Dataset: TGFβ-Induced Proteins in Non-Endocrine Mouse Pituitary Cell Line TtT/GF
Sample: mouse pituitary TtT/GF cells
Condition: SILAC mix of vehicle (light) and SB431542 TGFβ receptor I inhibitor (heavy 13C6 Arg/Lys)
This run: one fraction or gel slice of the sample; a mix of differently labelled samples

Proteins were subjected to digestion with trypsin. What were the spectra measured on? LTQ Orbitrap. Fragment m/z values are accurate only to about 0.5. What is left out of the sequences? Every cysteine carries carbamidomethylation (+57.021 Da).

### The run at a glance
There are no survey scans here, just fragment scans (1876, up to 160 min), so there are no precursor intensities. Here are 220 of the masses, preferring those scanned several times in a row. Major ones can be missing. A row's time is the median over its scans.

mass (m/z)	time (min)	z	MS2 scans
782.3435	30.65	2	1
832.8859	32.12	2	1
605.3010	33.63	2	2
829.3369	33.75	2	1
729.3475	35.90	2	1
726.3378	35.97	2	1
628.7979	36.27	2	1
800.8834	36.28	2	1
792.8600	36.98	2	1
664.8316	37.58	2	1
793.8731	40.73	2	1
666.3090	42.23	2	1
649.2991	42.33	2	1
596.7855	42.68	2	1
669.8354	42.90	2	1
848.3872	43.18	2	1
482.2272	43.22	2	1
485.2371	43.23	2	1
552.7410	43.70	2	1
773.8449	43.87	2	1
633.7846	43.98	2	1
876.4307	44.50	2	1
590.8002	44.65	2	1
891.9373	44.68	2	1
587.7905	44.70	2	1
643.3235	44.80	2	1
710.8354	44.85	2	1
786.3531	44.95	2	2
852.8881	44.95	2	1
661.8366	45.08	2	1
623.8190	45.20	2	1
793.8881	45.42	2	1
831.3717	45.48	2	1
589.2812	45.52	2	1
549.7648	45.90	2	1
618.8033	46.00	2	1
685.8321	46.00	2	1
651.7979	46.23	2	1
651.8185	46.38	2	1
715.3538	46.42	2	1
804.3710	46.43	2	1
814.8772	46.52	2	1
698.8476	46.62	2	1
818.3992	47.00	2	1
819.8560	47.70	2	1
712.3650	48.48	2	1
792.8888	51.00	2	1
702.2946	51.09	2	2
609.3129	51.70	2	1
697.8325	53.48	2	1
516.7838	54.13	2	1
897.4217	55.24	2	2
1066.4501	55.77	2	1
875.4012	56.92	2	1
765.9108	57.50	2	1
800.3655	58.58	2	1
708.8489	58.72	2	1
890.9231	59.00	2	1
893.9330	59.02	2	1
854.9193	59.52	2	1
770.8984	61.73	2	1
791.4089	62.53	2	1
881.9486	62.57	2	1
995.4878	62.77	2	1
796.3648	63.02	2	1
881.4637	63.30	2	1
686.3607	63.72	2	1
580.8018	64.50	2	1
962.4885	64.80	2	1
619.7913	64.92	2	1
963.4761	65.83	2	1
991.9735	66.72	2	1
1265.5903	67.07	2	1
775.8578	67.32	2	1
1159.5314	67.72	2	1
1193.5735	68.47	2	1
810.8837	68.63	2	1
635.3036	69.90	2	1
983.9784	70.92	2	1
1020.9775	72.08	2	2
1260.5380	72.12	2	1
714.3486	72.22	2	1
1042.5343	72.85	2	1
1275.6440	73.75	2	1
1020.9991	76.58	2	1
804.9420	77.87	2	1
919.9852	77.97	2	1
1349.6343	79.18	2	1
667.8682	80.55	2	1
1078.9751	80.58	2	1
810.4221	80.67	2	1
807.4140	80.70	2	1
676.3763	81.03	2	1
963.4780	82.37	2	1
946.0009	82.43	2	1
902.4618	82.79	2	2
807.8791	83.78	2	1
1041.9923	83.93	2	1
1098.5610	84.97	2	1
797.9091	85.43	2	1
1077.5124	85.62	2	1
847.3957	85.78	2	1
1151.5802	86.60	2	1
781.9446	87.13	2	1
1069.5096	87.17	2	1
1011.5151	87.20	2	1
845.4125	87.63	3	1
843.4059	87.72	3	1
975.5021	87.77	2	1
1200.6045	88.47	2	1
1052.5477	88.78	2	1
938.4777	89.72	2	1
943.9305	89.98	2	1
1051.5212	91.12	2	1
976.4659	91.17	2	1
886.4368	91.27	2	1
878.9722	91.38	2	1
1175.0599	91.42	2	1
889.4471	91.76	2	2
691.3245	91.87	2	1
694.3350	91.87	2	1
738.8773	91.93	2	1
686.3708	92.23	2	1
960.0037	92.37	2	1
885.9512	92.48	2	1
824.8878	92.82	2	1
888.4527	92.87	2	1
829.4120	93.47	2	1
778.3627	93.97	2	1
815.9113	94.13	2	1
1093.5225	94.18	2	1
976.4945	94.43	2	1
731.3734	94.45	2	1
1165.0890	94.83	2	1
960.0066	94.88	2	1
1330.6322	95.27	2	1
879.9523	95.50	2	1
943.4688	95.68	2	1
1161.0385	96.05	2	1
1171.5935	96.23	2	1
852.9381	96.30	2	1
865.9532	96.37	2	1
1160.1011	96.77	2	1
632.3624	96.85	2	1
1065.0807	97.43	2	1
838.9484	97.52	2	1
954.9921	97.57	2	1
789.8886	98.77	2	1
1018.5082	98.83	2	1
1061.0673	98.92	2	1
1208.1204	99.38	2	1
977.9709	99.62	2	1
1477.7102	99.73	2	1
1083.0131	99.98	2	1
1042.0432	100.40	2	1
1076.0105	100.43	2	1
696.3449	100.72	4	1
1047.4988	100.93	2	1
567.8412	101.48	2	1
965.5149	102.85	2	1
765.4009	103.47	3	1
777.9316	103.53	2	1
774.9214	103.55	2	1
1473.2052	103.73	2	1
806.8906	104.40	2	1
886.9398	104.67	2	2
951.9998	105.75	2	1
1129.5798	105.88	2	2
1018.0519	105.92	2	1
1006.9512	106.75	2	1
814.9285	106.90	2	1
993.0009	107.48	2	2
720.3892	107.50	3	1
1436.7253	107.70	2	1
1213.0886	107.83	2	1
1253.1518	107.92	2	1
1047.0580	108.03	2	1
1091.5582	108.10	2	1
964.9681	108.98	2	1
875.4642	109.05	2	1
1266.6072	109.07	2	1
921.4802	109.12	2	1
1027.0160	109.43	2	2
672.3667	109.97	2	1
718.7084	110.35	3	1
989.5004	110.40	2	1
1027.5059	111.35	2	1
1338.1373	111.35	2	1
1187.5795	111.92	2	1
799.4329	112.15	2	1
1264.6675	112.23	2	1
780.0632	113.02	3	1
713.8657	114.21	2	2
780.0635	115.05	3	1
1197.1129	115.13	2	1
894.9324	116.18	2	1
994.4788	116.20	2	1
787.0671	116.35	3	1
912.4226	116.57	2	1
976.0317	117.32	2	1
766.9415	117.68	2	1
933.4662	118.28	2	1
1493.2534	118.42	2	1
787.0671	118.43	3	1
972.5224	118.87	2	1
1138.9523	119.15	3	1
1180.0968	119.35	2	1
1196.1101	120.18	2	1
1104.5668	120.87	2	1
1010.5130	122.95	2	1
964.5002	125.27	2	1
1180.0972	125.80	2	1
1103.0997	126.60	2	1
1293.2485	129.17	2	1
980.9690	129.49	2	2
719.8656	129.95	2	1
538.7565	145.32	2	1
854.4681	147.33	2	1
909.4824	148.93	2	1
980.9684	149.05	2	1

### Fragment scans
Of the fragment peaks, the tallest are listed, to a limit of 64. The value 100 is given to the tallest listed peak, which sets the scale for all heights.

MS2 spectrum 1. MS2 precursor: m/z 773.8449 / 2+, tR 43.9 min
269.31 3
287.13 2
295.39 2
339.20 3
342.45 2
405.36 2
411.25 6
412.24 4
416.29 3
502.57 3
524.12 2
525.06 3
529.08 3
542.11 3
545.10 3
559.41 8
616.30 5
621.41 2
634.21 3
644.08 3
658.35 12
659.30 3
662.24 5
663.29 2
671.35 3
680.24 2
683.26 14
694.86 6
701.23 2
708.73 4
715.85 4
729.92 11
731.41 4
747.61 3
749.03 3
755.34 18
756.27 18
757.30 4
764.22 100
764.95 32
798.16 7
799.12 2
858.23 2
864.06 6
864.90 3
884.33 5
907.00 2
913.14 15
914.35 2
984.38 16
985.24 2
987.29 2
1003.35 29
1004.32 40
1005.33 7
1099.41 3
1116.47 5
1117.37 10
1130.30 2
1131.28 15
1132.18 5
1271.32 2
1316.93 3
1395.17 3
Ranking:
* SAAGEFADDPCSSVK[+6.0201] - near certain, 99%
Protein: Catenin alpha-1 (Ctnna1, P26231)
Fragment annotation: precursor-H2O++ (764.95), y9+ (984.38), y10+ (1131.28), y8+ (913.14), y6+ (683.26), y14++ (729.92), y7+ (798.16), y13++ (694.86), b9+ (864.06), y10+ isotope (1132.18), b7+ (634.21), b6-H2O+ (545.10), b8+ (749.03), b9+ isotope (864.90), y3+ (339.20), y9+ isotope (985.24), b4+ (287.13), y7+ isotope (799.12)

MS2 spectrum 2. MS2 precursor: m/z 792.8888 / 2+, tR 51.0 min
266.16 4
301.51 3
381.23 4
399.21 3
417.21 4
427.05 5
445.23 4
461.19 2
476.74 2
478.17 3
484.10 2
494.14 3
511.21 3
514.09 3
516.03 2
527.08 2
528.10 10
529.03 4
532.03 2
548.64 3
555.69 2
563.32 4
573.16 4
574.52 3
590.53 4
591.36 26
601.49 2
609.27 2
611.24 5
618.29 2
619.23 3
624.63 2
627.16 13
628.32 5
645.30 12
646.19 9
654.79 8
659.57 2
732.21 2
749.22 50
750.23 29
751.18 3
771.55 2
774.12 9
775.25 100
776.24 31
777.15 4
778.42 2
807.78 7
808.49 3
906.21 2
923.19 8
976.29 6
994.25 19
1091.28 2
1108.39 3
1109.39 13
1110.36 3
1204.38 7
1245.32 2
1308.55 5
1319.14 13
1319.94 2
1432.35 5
Ranking:
* LYAQDADGCPIDIK[+6.0201] - near certain, 99%
Protein: Filamin-C (Flnc, Q8VHX6)
Fragment annotation: a7+ (749.22), y5+ (591.36), b9+ or y9+ (994.25), y10+ (1109.39), b12+ (1319.14), b6-NH3+ (645.30), y12++ (654.79), y8+ (923.19), b11+ (1204.38), y12+ (1308.55), b13+ (1432.35), y2+ (266.16), y3+ (381.23), y7+ (808.49), y11++ (619.23), y4+ (494.14), y10+ isotope (1110.36), y8-NH3+ (906.21)

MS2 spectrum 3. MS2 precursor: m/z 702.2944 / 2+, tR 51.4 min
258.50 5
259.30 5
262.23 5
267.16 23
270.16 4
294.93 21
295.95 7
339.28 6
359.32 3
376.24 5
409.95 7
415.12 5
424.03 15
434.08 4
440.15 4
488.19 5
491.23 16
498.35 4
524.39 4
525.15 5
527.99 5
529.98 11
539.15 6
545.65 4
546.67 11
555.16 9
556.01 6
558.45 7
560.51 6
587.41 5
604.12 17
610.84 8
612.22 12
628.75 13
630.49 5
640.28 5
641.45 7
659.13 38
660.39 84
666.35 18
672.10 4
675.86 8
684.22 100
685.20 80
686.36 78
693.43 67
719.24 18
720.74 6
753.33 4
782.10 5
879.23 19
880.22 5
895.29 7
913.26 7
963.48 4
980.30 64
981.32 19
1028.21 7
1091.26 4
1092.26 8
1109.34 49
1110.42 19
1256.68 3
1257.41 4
Ranking:
* FFETCDLDNDK - near certain, 99%
Protein: SPARC (Sparc, P07214)
Fragment annotation: precursor-H2O++ (693.43), y8+ (980.30), y9+ (1109.34), a2+ (267.16), b2+ (294.93), y8+ isotope (981.32), y7+ (879.23), y9+ isotope (1110.42), y6+ (719.24), y5+ (604.12), y4+ (491.23), b3+ (424.03), y10++ (628.75), y9-H2O++ or y9-NH3++ (546.67), y9++ (555.16), y9-NH3+ (1092.26), b7+ (913.26), b7-H2O+ (895.29), b8+ (1028.21), b6-H2O+ (782.10), b4+ (525.15), y7+ isotope (880.22), b10+ (1257.41), y9-H2O+ (1091.26), y7++ (440.15)

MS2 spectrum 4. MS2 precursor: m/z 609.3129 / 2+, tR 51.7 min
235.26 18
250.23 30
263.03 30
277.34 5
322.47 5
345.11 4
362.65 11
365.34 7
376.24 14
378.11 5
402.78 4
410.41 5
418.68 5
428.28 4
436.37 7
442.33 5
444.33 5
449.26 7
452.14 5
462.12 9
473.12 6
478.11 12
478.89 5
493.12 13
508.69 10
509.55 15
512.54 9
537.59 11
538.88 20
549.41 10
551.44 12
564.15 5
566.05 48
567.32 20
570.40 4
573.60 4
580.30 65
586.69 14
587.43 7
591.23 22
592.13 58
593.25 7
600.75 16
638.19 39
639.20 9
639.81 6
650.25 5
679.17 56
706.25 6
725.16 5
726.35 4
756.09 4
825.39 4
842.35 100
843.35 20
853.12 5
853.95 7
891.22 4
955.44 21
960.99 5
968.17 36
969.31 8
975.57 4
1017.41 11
Ranking:
* DFIYVSQDPK[+6.0201] - near certain, 99%
Protein: Trifunctional enzyme subunit beta, mitochondrial (Hadhb, Q99JY0)
Fragment annotation: y7+ (842.35), y5+ (580.30), y6+ (679.17), b5+ (638.19), b8+ (968.17), b2+ (263.03), y2+ (250.23), y8+ (955.44), y7+ isotope (843.35), b3+ (376.24), y4+ (493.12), y8++ (478.11), b5+ isotope (639.20), b8+ isotope (969.31), b6+ (725.16)

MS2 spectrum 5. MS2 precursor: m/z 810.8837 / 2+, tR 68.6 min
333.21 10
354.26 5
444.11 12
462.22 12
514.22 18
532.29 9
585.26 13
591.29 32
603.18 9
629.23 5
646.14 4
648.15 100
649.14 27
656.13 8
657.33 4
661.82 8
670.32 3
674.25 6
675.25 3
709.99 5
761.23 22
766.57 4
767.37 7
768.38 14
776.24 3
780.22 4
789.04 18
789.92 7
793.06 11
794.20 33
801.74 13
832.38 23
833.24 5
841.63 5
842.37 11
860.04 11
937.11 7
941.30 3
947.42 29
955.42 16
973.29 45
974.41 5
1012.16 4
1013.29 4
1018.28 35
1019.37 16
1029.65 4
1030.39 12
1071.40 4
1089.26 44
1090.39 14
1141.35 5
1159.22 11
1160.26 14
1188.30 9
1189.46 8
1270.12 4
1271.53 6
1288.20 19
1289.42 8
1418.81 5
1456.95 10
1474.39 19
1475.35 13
Ranking:
* MATEVAADALGEEWK - near certain, 99%
Protein: Small ribosomal subunit protein eS6 (Rps6, P62754)
Fragment annotation: y5+ (648.15), b10+ (973.29), y10+ (1089.26), y9+ (1018.28), y4+ (591.29), y8+ (947.42), y5+ isotope (649.14), y7+ (832.38), y6+ (761.23), b14+ (1474.39), b13+ (1288.20), b8+ (789.04), b5-H2O+ (514.22), b10-H2O+ (955.42), y9+ isotope (1019.37), y10+ isotope (1090.39), b14+ isotope (1475.35), b6-H2O+ (585.26), precursor-H2O++ (801.74), y3+ (462.22), y3-H2O+ (444.11), b11+ (1030.39), b9-H2O+ (842.37), b12+ (1159.22), b9+ (860.04), y2+ (333.21), y11+ (1188.30), b5+ (532.29), b6+ (603.18), y11+ isotope (1189.46), b7-H2O+ (656.13), b8+ isotope (789.92), b7+ (674.25), y13++ (709.99), b12-H2O+ (1141.35), y7+ isotope (833.24), b10+ isotope (974.41), a7+ (646.14), y10-H2O+ (1071.40), b7+ isotope (675.25)

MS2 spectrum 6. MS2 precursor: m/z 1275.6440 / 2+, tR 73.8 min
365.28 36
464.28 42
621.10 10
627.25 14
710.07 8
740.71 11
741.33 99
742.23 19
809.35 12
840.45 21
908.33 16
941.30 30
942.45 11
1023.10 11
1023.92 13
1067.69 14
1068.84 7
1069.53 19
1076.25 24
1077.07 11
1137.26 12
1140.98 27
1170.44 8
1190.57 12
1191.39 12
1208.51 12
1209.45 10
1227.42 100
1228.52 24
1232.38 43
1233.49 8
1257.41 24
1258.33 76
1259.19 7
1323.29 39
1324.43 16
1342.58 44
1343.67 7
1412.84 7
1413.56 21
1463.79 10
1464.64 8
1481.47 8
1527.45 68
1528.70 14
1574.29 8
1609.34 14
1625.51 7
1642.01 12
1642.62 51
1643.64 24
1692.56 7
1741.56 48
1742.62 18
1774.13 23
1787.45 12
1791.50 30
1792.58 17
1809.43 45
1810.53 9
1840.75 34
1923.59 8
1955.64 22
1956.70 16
Ranking:
* GLVEPVDVVDNADGTQTVNYVPSR[+6.0201] - near certain, 99%
Protein: Filamin-A (Flna, Q8BTM8)
Fragment annotation: y11+ (1227.42), y6+ (741.33), y14+ (1527.45), y15+ (1642.62), y16+ (1741.56), y12+ (1342.58), y4+ (464.28), b13+ (1323.29), y3+ (365.28), y17+ (1840.75), y8+ (941.30), y21++ (1140.98), y15+ isotope (1643.64), y20++ (1076.25), y11+ isotope (1228.52), y18+ (1955.64), y13+ (1413.56), y7+ (840.45), y6+ isotope (742.23), y9+ (1069.53), y16+ isotope (1742.62), y18+ isotope (1956.70), b9+ (908.33), b13+ isotope (1324.43), y5+ (627.25), b12+ (1208.51), b12-NH3+ (1191.39), y22++ or b12-H2O+ (1190.57), b11+ (1137.26), b8+ (809.35), y8+ isotope (942.45), b12+ isotope (1209.45), b19+ (1923.59), b7+ (710.07), b15+ (1481.47), y10+ (1170.44), y12+ isotope (1343.67), b17-H2O+ (1692.56), y15-NH3+ (1625.51)

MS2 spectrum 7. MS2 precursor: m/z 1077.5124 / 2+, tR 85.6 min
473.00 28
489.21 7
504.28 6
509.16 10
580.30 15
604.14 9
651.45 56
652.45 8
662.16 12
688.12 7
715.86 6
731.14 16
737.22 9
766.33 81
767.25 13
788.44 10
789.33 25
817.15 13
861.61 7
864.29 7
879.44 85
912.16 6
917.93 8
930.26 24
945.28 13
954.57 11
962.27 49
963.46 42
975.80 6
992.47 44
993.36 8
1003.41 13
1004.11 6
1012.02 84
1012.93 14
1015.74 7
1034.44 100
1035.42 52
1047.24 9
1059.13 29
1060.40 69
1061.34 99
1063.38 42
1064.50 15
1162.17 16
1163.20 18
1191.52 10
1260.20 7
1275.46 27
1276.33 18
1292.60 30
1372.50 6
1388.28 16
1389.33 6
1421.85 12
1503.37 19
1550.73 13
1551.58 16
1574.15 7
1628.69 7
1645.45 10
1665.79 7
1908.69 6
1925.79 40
Ranking:
* MPPYDEETQAIIDAAQEAR[+6.0201] - near certain, 99%
Protein: Glucosidase 2 subunit beta (Prkcsh, O08795)
Fragment annotation: y8+ (879.44), y18++ (1012.02), y7+ (766.33), y6+ (651.45), y9+ (992.47), y10+ (1063.38), y17+ (1925.79), y12+ (1292.60), b11+ (1275.46), b13+ (1503.37), b11+ isotope (1276.33), b10+ (1162.17), y5+ (580.30), y10+ isotope (1064.50), y14+ (1550.73), b8-H2O+ (945.28), y7+ isotope (767.25), y13+ (1421.85), y17-H2O++ (954.57), y11+ (1191.52), y4+ (509.16), b15+ (1645.45), b5+ (604.14), y9+ isotope (993.36), y6+ isotope (652.45), b4+ (489.21), b15-NH3+ (1628.69), y15+ (1665.79), y17-NH3+ (1908.69)

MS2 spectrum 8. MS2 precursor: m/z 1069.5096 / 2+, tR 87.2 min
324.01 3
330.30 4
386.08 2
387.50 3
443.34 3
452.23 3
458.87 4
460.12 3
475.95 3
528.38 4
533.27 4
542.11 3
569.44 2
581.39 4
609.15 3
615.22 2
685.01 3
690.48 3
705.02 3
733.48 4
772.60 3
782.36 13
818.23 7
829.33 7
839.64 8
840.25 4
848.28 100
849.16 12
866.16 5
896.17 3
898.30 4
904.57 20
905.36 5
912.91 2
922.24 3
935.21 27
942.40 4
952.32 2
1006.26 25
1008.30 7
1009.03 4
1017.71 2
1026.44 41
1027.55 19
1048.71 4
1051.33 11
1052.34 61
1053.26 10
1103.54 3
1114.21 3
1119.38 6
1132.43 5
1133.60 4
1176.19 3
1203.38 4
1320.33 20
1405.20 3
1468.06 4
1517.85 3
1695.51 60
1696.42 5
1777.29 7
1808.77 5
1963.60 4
Ranking:
* SEIIPMFSNLASDEQDSVR - near certain, 99%
Protein: Serine/threonine-protein phosphatase 2A 65 kDa regulatory subunit A alpha isoform (Ppp2r1a, Q76MZ3)
Fragment annotation: y7+ (848.28), y15+ (1695.51), y18++ (1026.44), y8+ (935.21), y9+ (1006.26), y12+ (1320.33), y16++ (904.57), y7+ isotope (849.16), b7+ (818.23), y10+ (1119.38), y16+ (1808.77), b10+ (1132.43), y15+ isotope (1696.42), b18+ (1963.60), b11+ (1203.38), b10+ isotope (1133.60), y4+ (475.95)

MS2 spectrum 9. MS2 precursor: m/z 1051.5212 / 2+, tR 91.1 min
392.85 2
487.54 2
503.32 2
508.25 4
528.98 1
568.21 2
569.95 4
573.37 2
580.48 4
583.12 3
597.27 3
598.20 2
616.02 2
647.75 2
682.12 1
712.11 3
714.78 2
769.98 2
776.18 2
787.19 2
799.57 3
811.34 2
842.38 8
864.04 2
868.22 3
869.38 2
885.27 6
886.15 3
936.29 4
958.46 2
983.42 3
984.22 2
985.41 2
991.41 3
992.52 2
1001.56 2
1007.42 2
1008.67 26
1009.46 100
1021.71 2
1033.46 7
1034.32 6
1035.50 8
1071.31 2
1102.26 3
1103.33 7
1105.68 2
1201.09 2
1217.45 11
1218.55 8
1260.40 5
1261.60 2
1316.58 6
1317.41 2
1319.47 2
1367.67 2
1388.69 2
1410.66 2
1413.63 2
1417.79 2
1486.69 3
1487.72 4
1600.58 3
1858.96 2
Ranking:
* NLCDLGIVDPYPPLCDIK - very likely, 90%
Protein: Methionine aminopeptidase 2 (Metap2, O08663)
Fragment annotation: y10+ (1217.45), y10+ isotope (1218.55), y7+ (842.38), y11+ (1316.58), b8+ (885.27), b11+ (1260.40), b8-NH3+ (868.22), b9-NH3+ (983.42), y9+ (1102.26), b8+ isotope (886.15), y13+ (1486.69), b11+ isotope (1261.60), y11+ isotope (1317.41), b8-NH3+ isotope (869.38)

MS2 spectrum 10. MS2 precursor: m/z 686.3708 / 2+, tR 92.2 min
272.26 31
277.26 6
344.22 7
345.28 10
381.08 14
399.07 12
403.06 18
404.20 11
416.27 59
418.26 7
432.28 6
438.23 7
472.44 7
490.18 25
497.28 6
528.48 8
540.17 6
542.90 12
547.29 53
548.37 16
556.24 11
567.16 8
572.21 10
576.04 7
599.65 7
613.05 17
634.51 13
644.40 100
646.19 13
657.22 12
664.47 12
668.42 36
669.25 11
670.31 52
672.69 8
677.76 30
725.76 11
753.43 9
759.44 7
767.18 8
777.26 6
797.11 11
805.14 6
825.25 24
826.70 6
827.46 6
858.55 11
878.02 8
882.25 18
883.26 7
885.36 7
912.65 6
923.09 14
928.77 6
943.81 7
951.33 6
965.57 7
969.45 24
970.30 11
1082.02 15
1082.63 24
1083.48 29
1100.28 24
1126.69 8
Ranking:
* DLDVAVLVGSMPR - near certain, 99%
Protein: Malate dehydrogenase, cytoplasmic (Mdh1, P14152)
Fragment annotation: y5+ (547.29), y2+ (272.26), y4+ (490.18), b8+ (825.25), b10+ (969.45), b11+ (1100.28), y3+ (403.06), b9+ (882.25), b6+ (613.05), y5+ isotope (548.37), y6+ (646.19), b10+ isotope (970.30), y8+ (858.55), y11++ (572.21), b9+ isotope (883.26), y7+ (759.44), b10-H2O+ (951.33)

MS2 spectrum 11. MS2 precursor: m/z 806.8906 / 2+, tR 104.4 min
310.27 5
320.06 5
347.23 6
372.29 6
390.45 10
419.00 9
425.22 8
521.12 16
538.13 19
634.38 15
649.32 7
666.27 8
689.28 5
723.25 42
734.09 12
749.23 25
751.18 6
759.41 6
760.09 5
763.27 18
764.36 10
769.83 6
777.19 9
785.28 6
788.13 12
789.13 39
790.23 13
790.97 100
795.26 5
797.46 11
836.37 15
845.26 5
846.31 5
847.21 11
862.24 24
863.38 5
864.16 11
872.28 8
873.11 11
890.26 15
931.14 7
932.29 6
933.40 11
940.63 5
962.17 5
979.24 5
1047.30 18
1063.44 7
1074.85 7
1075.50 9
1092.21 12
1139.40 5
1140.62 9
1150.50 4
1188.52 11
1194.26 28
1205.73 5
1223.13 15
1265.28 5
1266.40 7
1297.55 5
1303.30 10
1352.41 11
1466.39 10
Ranking:
* GFDVFNALDLMENK - near certain, 99%
Protein: Glycylpeptide N-tetradecanoyltransferase 1 (Nmt1, O70310) (or a close relative)
Fragment annotation: a7+ (723.25), y10+ (1194.26), y6+ (749.23), y7+ (862.24), a5+ (538.13), y9+ (1047.30), y4+ (521.12), y5+ (634.38), b7-NH3+ (734.09), b10+ (1092.21), y8+ (933.40), precursor-H2O++ (797.46), b8-NH3+ (847.21), b8+ (864.16), b12+ (1352.41), b13+ (1466.39), b4+ (419.00), b7+ (751.18), y7-NH3+ (845.26), b9+ (979.24), y7+ isotope (863.38), b3+ (320.06), b9-NH3+ (962.17)

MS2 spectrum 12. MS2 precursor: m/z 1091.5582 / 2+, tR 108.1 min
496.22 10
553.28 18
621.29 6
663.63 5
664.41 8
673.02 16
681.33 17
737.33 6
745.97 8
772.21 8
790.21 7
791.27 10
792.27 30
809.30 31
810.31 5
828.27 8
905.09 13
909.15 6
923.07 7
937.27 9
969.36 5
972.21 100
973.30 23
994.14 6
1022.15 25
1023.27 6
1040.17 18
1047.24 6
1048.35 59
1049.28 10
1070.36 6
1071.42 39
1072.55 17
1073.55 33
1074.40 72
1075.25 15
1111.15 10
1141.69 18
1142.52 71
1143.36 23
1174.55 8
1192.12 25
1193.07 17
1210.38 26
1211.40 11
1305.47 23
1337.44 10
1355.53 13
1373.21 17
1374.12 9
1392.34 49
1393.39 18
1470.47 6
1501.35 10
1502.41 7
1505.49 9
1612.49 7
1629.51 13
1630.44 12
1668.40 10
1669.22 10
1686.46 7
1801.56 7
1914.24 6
Ranking:
* VSVLDYLSYAVYQQGDLDK[+6.0201] - near certain, 99%
Protein: Prolyl 4-hydroxylase subunit alpha-1 (P4ha1, Q60715)
Fragment annotation: y8+ (972.21), y10+ (1142.52), y12+ (1392.34), y9+ (1071.42), y7+ (809.30), y7-NH3+ (792.27), b11+ (1210.38), y11+ (1305.47), y10+ isotope (1143.36), y8+ isotope (973.30), b9+ (1040.17), y5+ (553.28), y12+ isotope (1393.39), y9+ isotope (1072.55), y6+ (681.33), b12-H2O+ (1355.53), b14+ (1629.51), b14+ isotope (1630.44), b11+ isotope (1211.40), y7-H2O+ (791.27), b13+ (1501.35), y4+ or b5-H2O+ (496.22), y13+ (1505.49), b7-H2O+ (772.21), b14-NH3+ (1612.49), b7+ (790.21), b15+ (1686.46), b13+ isotope (1502.41), b16+ (1801.56), y7+ isotope (810.31)

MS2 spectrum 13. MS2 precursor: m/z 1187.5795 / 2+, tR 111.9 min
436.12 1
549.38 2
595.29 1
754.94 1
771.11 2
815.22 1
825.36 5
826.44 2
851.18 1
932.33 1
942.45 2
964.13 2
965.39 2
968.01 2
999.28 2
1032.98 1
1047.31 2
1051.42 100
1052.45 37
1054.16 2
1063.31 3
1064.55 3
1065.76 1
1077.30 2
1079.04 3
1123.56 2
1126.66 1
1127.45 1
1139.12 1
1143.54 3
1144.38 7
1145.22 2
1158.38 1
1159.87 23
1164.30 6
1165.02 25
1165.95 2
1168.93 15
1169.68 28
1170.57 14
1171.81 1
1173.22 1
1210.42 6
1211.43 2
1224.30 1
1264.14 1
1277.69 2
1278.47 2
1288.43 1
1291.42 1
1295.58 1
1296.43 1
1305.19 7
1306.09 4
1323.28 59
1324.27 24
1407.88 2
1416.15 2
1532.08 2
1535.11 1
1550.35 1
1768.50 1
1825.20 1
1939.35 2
Ranking:
* VFIMDSCDELIPEYLNFIR - near certain, 99%
Protein: Heat shock protein HSP 90-beta (Hsp90ab1, P11499)
Fragment annotation: y8+ (1051.42), b11+ (1323.28), y8+ isotope (1052.45), b11+ isotope (1324.27), b10+ (1210.42), y9+ (1164.30), y6+ (825.36), y6+ isotope (826.44), b10+ isotope (1211.43)

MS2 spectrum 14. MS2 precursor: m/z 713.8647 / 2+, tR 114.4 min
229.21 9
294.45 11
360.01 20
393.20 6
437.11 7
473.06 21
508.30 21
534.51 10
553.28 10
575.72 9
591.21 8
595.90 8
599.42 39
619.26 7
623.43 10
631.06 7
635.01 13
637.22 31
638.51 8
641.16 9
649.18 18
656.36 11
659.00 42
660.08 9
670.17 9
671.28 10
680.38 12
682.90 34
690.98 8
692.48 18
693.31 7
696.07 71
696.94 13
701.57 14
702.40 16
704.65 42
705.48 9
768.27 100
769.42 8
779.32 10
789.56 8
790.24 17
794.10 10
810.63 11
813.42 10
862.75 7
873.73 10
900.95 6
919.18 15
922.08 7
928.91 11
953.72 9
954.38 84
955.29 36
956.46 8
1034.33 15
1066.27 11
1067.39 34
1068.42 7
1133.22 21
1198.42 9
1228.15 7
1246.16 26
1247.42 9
Ranking:
* DLMLWMEDVIR[+6.0201] - near certain, 99%
Protein: Spectrin beta chain, non-erythrocytic 1 (Sptbn1, Q62261)
Fragment annotation: y6+ (768.27), y7+ (954.38), precursor-H2O++ (704.65), y9++ (599.42), y7+ isotope (955.29), y8+ (1067.39), y5+ (637.22), b9+ (1133.22), b4+ (473.06), y4+ (508.30), b3+ (360.01), b6+ (790.24), b8+ (1034.33), b7+ (919.18), y10++ (656.36), y9+ (1198.42), b5-H2O+ (641.16), y6+ isotope (769.42), y8+ isotope (1068.42), y5-H2O+ (619.26), y3+ (393.20)

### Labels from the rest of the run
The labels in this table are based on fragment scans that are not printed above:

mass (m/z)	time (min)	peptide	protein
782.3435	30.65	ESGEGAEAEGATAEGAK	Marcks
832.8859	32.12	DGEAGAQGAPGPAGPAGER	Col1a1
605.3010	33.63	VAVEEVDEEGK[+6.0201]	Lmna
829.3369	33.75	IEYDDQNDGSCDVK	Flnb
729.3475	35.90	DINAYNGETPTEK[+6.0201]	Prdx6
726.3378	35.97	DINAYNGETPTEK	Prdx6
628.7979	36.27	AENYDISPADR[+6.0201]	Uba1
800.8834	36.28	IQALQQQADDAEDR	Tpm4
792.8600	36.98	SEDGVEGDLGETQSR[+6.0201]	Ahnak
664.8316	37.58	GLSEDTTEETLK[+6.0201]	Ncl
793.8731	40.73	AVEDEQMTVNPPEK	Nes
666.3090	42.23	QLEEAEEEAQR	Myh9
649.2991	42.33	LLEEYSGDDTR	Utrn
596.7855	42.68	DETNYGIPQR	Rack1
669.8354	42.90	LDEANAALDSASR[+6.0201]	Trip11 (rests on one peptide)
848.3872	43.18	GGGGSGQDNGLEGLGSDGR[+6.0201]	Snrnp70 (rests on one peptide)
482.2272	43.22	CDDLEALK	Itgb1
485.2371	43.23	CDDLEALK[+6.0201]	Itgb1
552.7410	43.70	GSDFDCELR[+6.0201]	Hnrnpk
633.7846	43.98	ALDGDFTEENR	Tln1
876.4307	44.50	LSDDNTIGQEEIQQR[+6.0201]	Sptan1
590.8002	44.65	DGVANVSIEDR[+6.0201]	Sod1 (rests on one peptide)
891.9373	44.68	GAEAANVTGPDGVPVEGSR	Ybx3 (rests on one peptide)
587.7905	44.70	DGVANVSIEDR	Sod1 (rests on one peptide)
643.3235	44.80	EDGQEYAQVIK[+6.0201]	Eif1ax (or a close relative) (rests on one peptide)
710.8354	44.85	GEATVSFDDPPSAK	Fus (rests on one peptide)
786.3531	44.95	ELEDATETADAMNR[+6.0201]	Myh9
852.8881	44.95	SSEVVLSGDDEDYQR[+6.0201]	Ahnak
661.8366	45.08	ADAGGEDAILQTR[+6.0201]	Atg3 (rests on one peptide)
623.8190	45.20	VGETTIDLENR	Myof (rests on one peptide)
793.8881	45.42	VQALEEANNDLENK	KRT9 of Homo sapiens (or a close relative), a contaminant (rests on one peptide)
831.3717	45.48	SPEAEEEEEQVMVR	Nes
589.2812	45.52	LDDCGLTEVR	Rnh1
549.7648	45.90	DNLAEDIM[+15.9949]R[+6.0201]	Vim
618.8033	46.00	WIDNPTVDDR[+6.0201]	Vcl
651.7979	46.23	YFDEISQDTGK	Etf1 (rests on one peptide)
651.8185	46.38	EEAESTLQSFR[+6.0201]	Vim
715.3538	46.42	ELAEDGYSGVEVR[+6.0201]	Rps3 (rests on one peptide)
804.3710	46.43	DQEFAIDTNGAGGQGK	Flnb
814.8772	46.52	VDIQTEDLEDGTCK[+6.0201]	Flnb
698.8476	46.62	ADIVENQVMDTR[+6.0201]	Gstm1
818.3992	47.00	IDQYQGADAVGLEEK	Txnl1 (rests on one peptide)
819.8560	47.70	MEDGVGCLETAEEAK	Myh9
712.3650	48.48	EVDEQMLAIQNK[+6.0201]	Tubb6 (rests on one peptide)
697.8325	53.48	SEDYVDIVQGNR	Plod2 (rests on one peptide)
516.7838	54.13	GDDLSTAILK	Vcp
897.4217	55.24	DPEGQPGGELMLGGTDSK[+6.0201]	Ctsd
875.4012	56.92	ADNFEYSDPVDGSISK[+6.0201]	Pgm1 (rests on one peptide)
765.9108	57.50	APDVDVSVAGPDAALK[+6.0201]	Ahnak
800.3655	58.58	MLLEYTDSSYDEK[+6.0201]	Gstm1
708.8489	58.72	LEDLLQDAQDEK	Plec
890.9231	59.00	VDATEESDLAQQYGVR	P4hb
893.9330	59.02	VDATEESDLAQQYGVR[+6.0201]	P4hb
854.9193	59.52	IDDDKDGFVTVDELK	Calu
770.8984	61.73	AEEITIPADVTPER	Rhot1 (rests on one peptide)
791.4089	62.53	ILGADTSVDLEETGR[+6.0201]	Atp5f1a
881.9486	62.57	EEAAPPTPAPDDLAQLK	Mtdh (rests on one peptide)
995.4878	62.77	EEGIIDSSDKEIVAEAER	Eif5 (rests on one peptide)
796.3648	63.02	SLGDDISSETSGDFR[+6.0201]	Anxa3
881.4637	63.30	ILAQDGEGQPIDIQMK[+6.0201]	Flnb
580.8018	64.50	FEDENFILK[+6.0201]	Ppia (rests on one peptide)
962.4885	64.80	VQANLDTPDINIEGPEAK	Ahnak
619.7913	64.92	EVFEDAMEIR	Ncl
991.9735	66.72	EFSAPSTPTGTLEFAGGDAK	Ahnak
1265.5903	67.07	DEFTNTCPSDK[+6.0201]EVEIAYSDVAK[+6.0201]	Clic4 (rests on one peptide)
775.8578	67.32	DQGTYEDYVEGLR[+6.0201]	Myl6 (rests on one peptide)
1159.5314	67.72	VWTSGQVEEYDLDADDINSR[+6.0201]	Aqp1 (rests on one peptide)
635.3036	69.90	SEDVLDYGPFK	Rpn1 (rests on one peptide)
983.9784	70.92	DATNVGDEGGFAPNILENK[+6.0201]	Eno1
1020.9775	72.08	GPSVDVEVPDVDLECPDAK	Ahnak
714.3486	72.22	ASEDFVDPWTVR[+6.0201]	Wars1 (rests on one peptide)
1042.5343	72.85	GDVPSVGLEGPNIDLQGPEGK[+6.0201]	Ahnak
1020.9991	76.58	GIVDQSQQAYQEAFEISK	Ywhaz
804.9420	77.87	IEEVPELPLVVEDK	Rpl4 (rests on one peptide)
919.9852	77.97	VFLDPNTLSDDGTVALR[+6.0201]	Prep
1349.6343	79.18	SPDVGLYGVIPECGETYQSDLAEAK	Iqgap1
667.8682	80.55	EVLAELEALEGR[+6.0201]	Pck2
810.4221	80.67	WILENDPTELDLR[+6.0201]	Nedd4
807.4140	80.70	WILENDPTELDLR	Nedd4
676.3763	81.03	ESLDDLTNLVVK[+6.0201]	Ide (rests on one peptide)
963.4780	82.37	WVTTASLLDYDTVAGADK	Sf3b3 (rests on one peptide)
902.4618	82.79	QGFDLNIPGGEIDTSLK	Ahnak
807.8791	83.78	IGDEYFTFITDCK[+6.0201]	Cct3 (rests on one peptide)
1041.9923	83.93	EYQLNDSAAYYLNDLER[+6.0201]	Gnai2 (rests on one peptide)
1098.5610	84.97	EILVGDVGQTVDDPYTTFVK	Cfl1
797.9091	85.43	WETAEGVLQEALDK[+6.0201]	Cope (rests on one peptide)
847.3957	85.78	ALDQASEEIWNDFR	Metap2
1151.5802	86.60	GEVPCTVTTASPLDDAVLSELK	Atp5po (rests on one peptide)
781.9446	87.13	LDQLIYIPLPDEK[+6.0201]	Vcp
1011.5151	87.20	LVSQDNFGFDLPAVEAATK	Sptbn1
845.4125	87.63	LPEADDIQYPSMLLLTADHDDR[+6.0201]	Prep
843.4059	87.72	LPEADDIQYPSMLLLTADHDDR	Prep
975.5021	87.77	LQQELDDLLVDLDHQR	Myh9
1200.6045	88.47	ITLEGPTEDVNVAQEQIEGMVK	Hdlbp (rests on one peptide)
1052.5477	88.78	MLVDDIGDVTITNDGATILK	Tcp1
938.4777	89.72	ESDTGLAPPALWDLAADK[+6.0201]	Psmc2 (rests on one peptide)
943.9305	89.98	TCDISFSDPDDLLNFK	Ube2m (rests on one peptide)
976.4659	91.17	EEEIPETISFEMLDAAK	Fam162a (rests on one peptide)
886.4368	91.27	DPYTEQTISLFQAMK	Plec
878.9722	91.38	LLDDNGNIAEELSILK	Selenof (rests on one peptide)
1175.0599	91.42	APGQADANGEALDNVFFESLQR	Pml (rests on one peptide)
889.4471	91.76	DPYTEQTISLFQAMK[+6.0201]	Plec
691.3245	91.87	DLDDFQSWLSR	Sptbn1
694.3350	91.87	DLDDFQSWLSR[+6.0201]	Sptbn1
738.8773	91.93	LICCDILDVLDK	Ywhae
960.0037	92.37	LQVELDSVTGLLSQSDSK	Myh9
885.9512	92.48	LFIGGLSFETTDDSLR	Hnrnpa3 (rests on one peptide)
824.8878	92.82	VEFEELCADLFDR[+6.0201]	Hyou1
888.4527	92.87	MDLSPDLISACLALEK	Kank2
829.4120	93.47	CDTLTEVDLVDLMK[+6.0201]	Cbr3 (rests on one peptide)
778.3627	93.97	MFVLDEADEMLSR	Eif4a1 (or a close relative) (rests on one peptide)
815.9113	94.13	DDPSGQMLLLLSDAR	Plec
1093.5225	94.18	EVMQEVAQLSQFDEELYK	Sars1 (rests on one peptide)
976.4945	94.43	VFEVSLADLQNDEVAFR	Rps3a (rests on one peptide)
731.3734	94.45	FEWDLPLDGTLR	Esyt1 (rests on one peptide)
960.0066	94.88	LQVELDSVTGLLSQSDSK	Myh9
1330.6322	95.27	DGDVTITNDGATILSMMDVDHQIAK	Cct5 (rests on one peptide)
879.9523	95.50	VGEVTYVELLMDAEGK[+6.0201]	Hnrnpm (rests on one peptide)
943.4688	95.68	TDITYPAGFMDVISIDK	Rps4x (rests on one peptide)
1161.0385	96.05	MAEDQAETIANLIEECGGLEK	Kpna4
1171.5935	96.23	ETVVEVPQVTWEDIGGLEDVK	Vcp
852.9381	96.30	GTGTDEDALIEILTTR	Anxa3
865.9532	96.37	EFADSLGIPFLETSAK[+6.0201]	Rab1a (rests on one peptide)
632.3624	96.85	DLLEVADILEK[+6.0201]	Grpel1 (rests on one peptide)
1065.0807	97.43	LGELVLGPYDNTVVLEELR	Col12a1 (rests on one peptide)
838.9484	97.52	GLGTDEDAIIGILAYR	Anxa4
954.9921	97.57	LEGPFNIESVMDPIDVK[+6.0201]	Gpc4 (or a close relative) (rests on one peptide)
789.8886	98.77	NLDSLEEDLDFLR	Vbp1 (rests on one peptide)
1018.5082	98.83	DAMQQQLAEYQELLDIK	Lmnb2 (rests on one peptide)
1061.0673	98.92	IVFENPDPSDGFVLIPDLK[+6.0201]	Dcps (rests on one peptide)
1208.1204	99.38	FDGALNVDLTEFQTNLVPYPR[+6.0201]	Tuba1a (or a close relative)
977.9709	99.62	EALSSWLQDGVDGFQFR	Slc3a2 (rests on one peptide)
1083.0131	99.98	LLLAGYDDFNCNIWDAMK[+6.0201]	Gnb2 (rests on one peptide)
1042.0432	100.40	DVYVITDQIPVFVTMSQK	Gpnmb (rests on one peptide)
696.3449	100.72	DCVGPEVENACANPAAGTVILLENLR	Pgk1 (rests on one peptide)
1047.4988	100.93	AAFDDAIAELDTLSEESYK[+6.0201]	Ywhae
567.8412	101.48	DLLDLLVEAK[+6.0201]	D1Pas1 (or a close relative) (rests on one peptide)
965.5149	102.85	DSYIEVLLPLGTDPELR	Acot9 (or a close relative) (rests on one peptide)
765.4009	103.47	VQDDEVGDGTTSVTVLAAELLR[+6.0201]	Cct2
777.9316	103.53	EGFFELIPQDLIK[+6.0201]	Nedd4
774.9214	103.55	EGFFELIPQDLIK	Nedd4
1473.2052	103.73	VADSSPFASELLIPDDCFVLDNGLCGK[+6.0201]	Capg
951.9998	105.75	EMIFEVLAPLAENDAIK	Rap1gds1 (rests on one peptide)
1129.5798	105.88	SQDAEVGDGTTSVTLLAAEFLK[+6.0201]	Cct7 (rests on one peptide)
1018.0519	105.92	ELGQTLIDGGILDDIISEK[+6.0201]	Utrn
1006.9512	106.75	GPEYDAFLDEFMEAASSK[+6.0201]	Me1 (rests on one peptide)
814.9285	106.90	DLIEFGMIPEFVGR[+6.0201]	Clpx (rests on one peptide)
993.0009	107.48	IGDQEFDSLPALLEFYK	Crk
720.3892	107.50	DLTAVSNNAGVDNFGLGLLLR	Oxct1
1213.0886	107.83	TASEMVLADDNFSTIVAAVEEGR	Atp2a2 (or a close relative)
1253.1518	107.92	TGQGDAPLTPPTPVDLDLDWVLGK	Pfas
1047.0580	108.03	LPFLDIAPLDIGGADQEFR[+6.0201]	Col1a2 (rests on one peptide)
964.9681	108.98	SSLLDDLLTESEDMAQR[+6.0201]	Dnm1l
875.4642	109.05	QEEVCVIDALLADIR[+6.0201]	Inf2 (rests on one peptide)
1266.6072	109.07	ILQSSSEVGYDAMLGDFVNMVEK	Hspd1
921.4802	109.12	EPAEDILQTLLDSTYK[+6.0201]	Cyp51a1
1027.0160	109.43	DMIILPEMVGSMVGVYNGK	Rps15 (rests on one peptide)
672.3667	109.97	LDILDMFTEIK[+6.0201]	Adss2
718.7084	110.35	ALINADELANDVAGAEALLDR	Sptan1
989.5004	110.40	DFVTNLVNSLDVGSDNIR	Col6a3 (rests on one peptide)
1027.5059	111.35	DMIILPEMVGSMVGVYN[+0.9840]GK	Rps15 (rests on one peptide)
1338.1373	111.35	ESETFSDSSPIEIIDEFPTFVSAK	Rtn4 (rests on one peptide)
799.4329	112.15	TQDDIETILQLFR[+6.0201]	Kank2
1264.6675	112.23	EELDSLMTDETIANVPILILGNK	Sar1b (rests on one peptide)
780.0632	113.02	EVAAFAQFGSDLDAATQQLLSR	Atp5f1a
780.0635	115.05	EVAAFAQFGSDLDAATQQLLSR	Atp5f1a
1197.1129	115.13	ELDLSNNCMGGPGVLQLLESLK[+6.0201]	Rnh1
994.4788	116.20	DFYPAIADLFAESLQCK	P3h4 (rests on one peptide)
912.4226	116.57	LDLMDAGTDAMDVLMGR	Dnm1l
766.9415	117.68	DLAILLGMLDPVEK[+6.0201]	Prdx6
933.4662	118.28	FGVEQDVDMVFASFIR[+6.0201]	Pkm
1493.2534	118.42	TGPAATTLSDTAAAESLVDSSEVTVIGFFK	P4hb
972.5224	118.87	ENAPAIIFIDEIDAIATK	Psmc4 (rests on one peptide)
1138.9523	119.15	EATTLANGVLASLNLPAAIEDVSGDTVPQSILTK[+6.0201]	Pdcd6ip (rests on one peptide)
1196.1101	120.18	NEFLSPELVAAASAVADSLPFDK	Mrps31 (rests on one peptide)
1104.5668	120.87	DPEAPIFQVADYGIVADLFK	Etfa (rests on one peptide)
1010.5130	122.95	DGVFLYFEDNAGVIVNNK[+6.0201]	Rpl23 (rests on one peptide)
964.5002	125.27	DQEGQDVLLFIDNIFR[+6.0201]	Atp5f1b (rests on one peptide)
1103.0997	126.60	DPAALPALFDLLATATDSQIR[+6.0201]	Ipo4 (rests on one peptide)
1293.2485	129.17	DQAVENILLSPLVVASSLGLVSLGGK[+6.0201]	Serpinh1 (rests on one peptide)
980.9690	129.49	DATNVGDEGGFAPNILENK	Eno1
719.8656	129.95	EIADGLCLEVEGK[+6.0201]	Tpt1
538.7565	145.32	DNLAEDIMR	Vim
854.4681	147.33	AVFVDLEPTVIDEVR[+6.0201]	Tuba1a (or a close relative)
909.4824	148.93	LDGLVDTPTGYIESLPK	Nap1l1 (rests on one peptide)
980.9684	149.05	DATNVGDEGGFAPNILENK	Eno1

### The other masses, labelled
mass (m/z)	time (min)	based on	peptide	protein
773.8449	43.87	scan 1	SAAGEFADDPCSSVK[+6.0201]	Ctnna1
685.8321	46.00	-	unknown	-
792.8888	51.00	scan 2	LYAQDADGCPIDIK[+6.0201]	Flnc
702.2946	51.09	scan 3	FFETCDLDNDK	Sparc
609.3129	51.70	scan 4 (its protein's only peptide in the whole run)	DFIYVSQDPK[+6.0201]	Hadhb (rests on one peptide)
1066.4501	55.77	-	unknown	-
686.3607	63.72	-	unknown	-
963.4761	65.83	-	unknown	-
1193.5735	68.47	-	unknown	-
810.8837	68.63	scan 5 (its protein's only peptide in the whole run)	MATEVAADALGEEWK	Rps6 (rests on one peptide)
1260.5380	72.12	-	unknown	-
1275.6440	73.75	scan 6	GLVEPVDVVDNADGTQTVNYVPSR[+6.0201]	Flna
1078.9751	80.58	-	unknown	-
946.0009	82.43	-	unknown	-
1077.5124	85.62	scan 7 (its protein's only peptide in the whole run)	MPPYDEETQAIIDAAQEAR[+6.0201]	Prkcsh (rests on one peptide)
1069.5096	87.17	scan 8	SEIIPMFSNLASDEQDSVR	Ppp2r1a
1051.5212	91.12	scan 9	NLCDLGIVDPYPPLCDIK	Metap2
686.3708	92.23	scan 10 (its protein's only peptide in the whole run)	DLDVAVLVGSMPR	Mdh1 (rests on one peptide)
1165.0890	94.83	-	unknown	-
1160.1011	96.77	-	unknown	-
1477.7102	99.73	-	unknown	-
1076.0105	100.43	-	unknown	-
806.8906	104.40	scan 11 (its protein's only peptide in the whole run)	GFDVFNALDLMENK	Nmt1 (or a close relative) (rests on one peptide)
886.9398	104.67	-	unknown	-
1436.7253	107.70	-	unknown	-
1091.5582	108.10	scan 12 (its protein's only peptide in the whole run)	VSVLDYLSYAVYQQGDLDK[+6.0201]	P4ha1 (rests on one peptide)
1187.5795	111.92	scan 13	VFIMDSCDELIPEYLNFIR	Hsp90ab1
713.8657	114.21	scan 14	DLMLWMEDVIR[+6.0201]	Sptbn1
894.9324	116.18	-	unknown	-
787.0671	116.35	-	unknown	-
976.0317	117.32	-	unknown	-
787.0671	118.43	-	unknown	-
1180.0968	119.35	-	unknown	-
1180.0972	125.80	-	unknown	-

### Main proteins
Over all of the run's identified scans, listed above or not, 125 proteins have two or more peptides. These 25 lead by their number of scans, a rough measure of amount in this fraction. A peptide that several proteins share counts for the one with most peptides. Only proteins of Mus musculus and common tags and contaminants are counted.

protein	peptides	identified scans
Vimentin (Vim, P20152)	6	155
Annexin A2 (Anxa2, P07356)	3	74
Actin, cytoplasmic 2 (Actg1, P63260) (or a close relative)	2	68
Endoplasmin (Hsp90b1, P08113)	5	52
Pyruvate kinase PKM (Pkm, P52480)	5	52
Annexin A1 (Anxa1, P10107)	4	52
AHNAK nucleoprotein (Ahnak, E9Q616)	20	31
Myosin-9 (Myh9, Q8VDD5)	13	22
Alpha-enolase (Eno1, P17182)	3	21
Heat shock protein HSP 90-beta (Hsp90ab1, P11499)	7	17
Filamin-A (Flna, Q8BTM8)	10	14
Plectin (Plec, Q9QXS1)	9	14
Spectrin alpha chain, non-erythrocytic 1 (Sptan1, P16546)	7	13
Spectrin beta chain, non-erythrocytic 1 (Sptbn1, Q62261)	9	12
Filamin-B (Flnb, Q80X90)	9	12
ATP synthase F(1) complex subunit alpha, mitochondrial (Atp5f1a, Q03265)	2	12
Nestin (Nes, Q6P5H2)	7	11
60 kDa heat shock protein, mitochondrial (Hspd1, P63038)	5	10
14-3-3 protein zeta/delta (Ywhaz, P63101)	3	10
Protein disulfide-isomerase (P4hb, P09103)	3	9
Talin-1 (Tln1, P26039)	5	8
Sarcoplasmic/endoplasmic reticulum calcium ATPase 2 (Atp2a2, O55143)	5	8
T-complex protein 1 subunit beta (Cct2, P80314)	4	8
Ribonuclease inhibitor (Rnh1, Q91VI7)	4	8
Tubulin alpha-1A chain (Tuba1a, P68369) (or a close relative)	4	8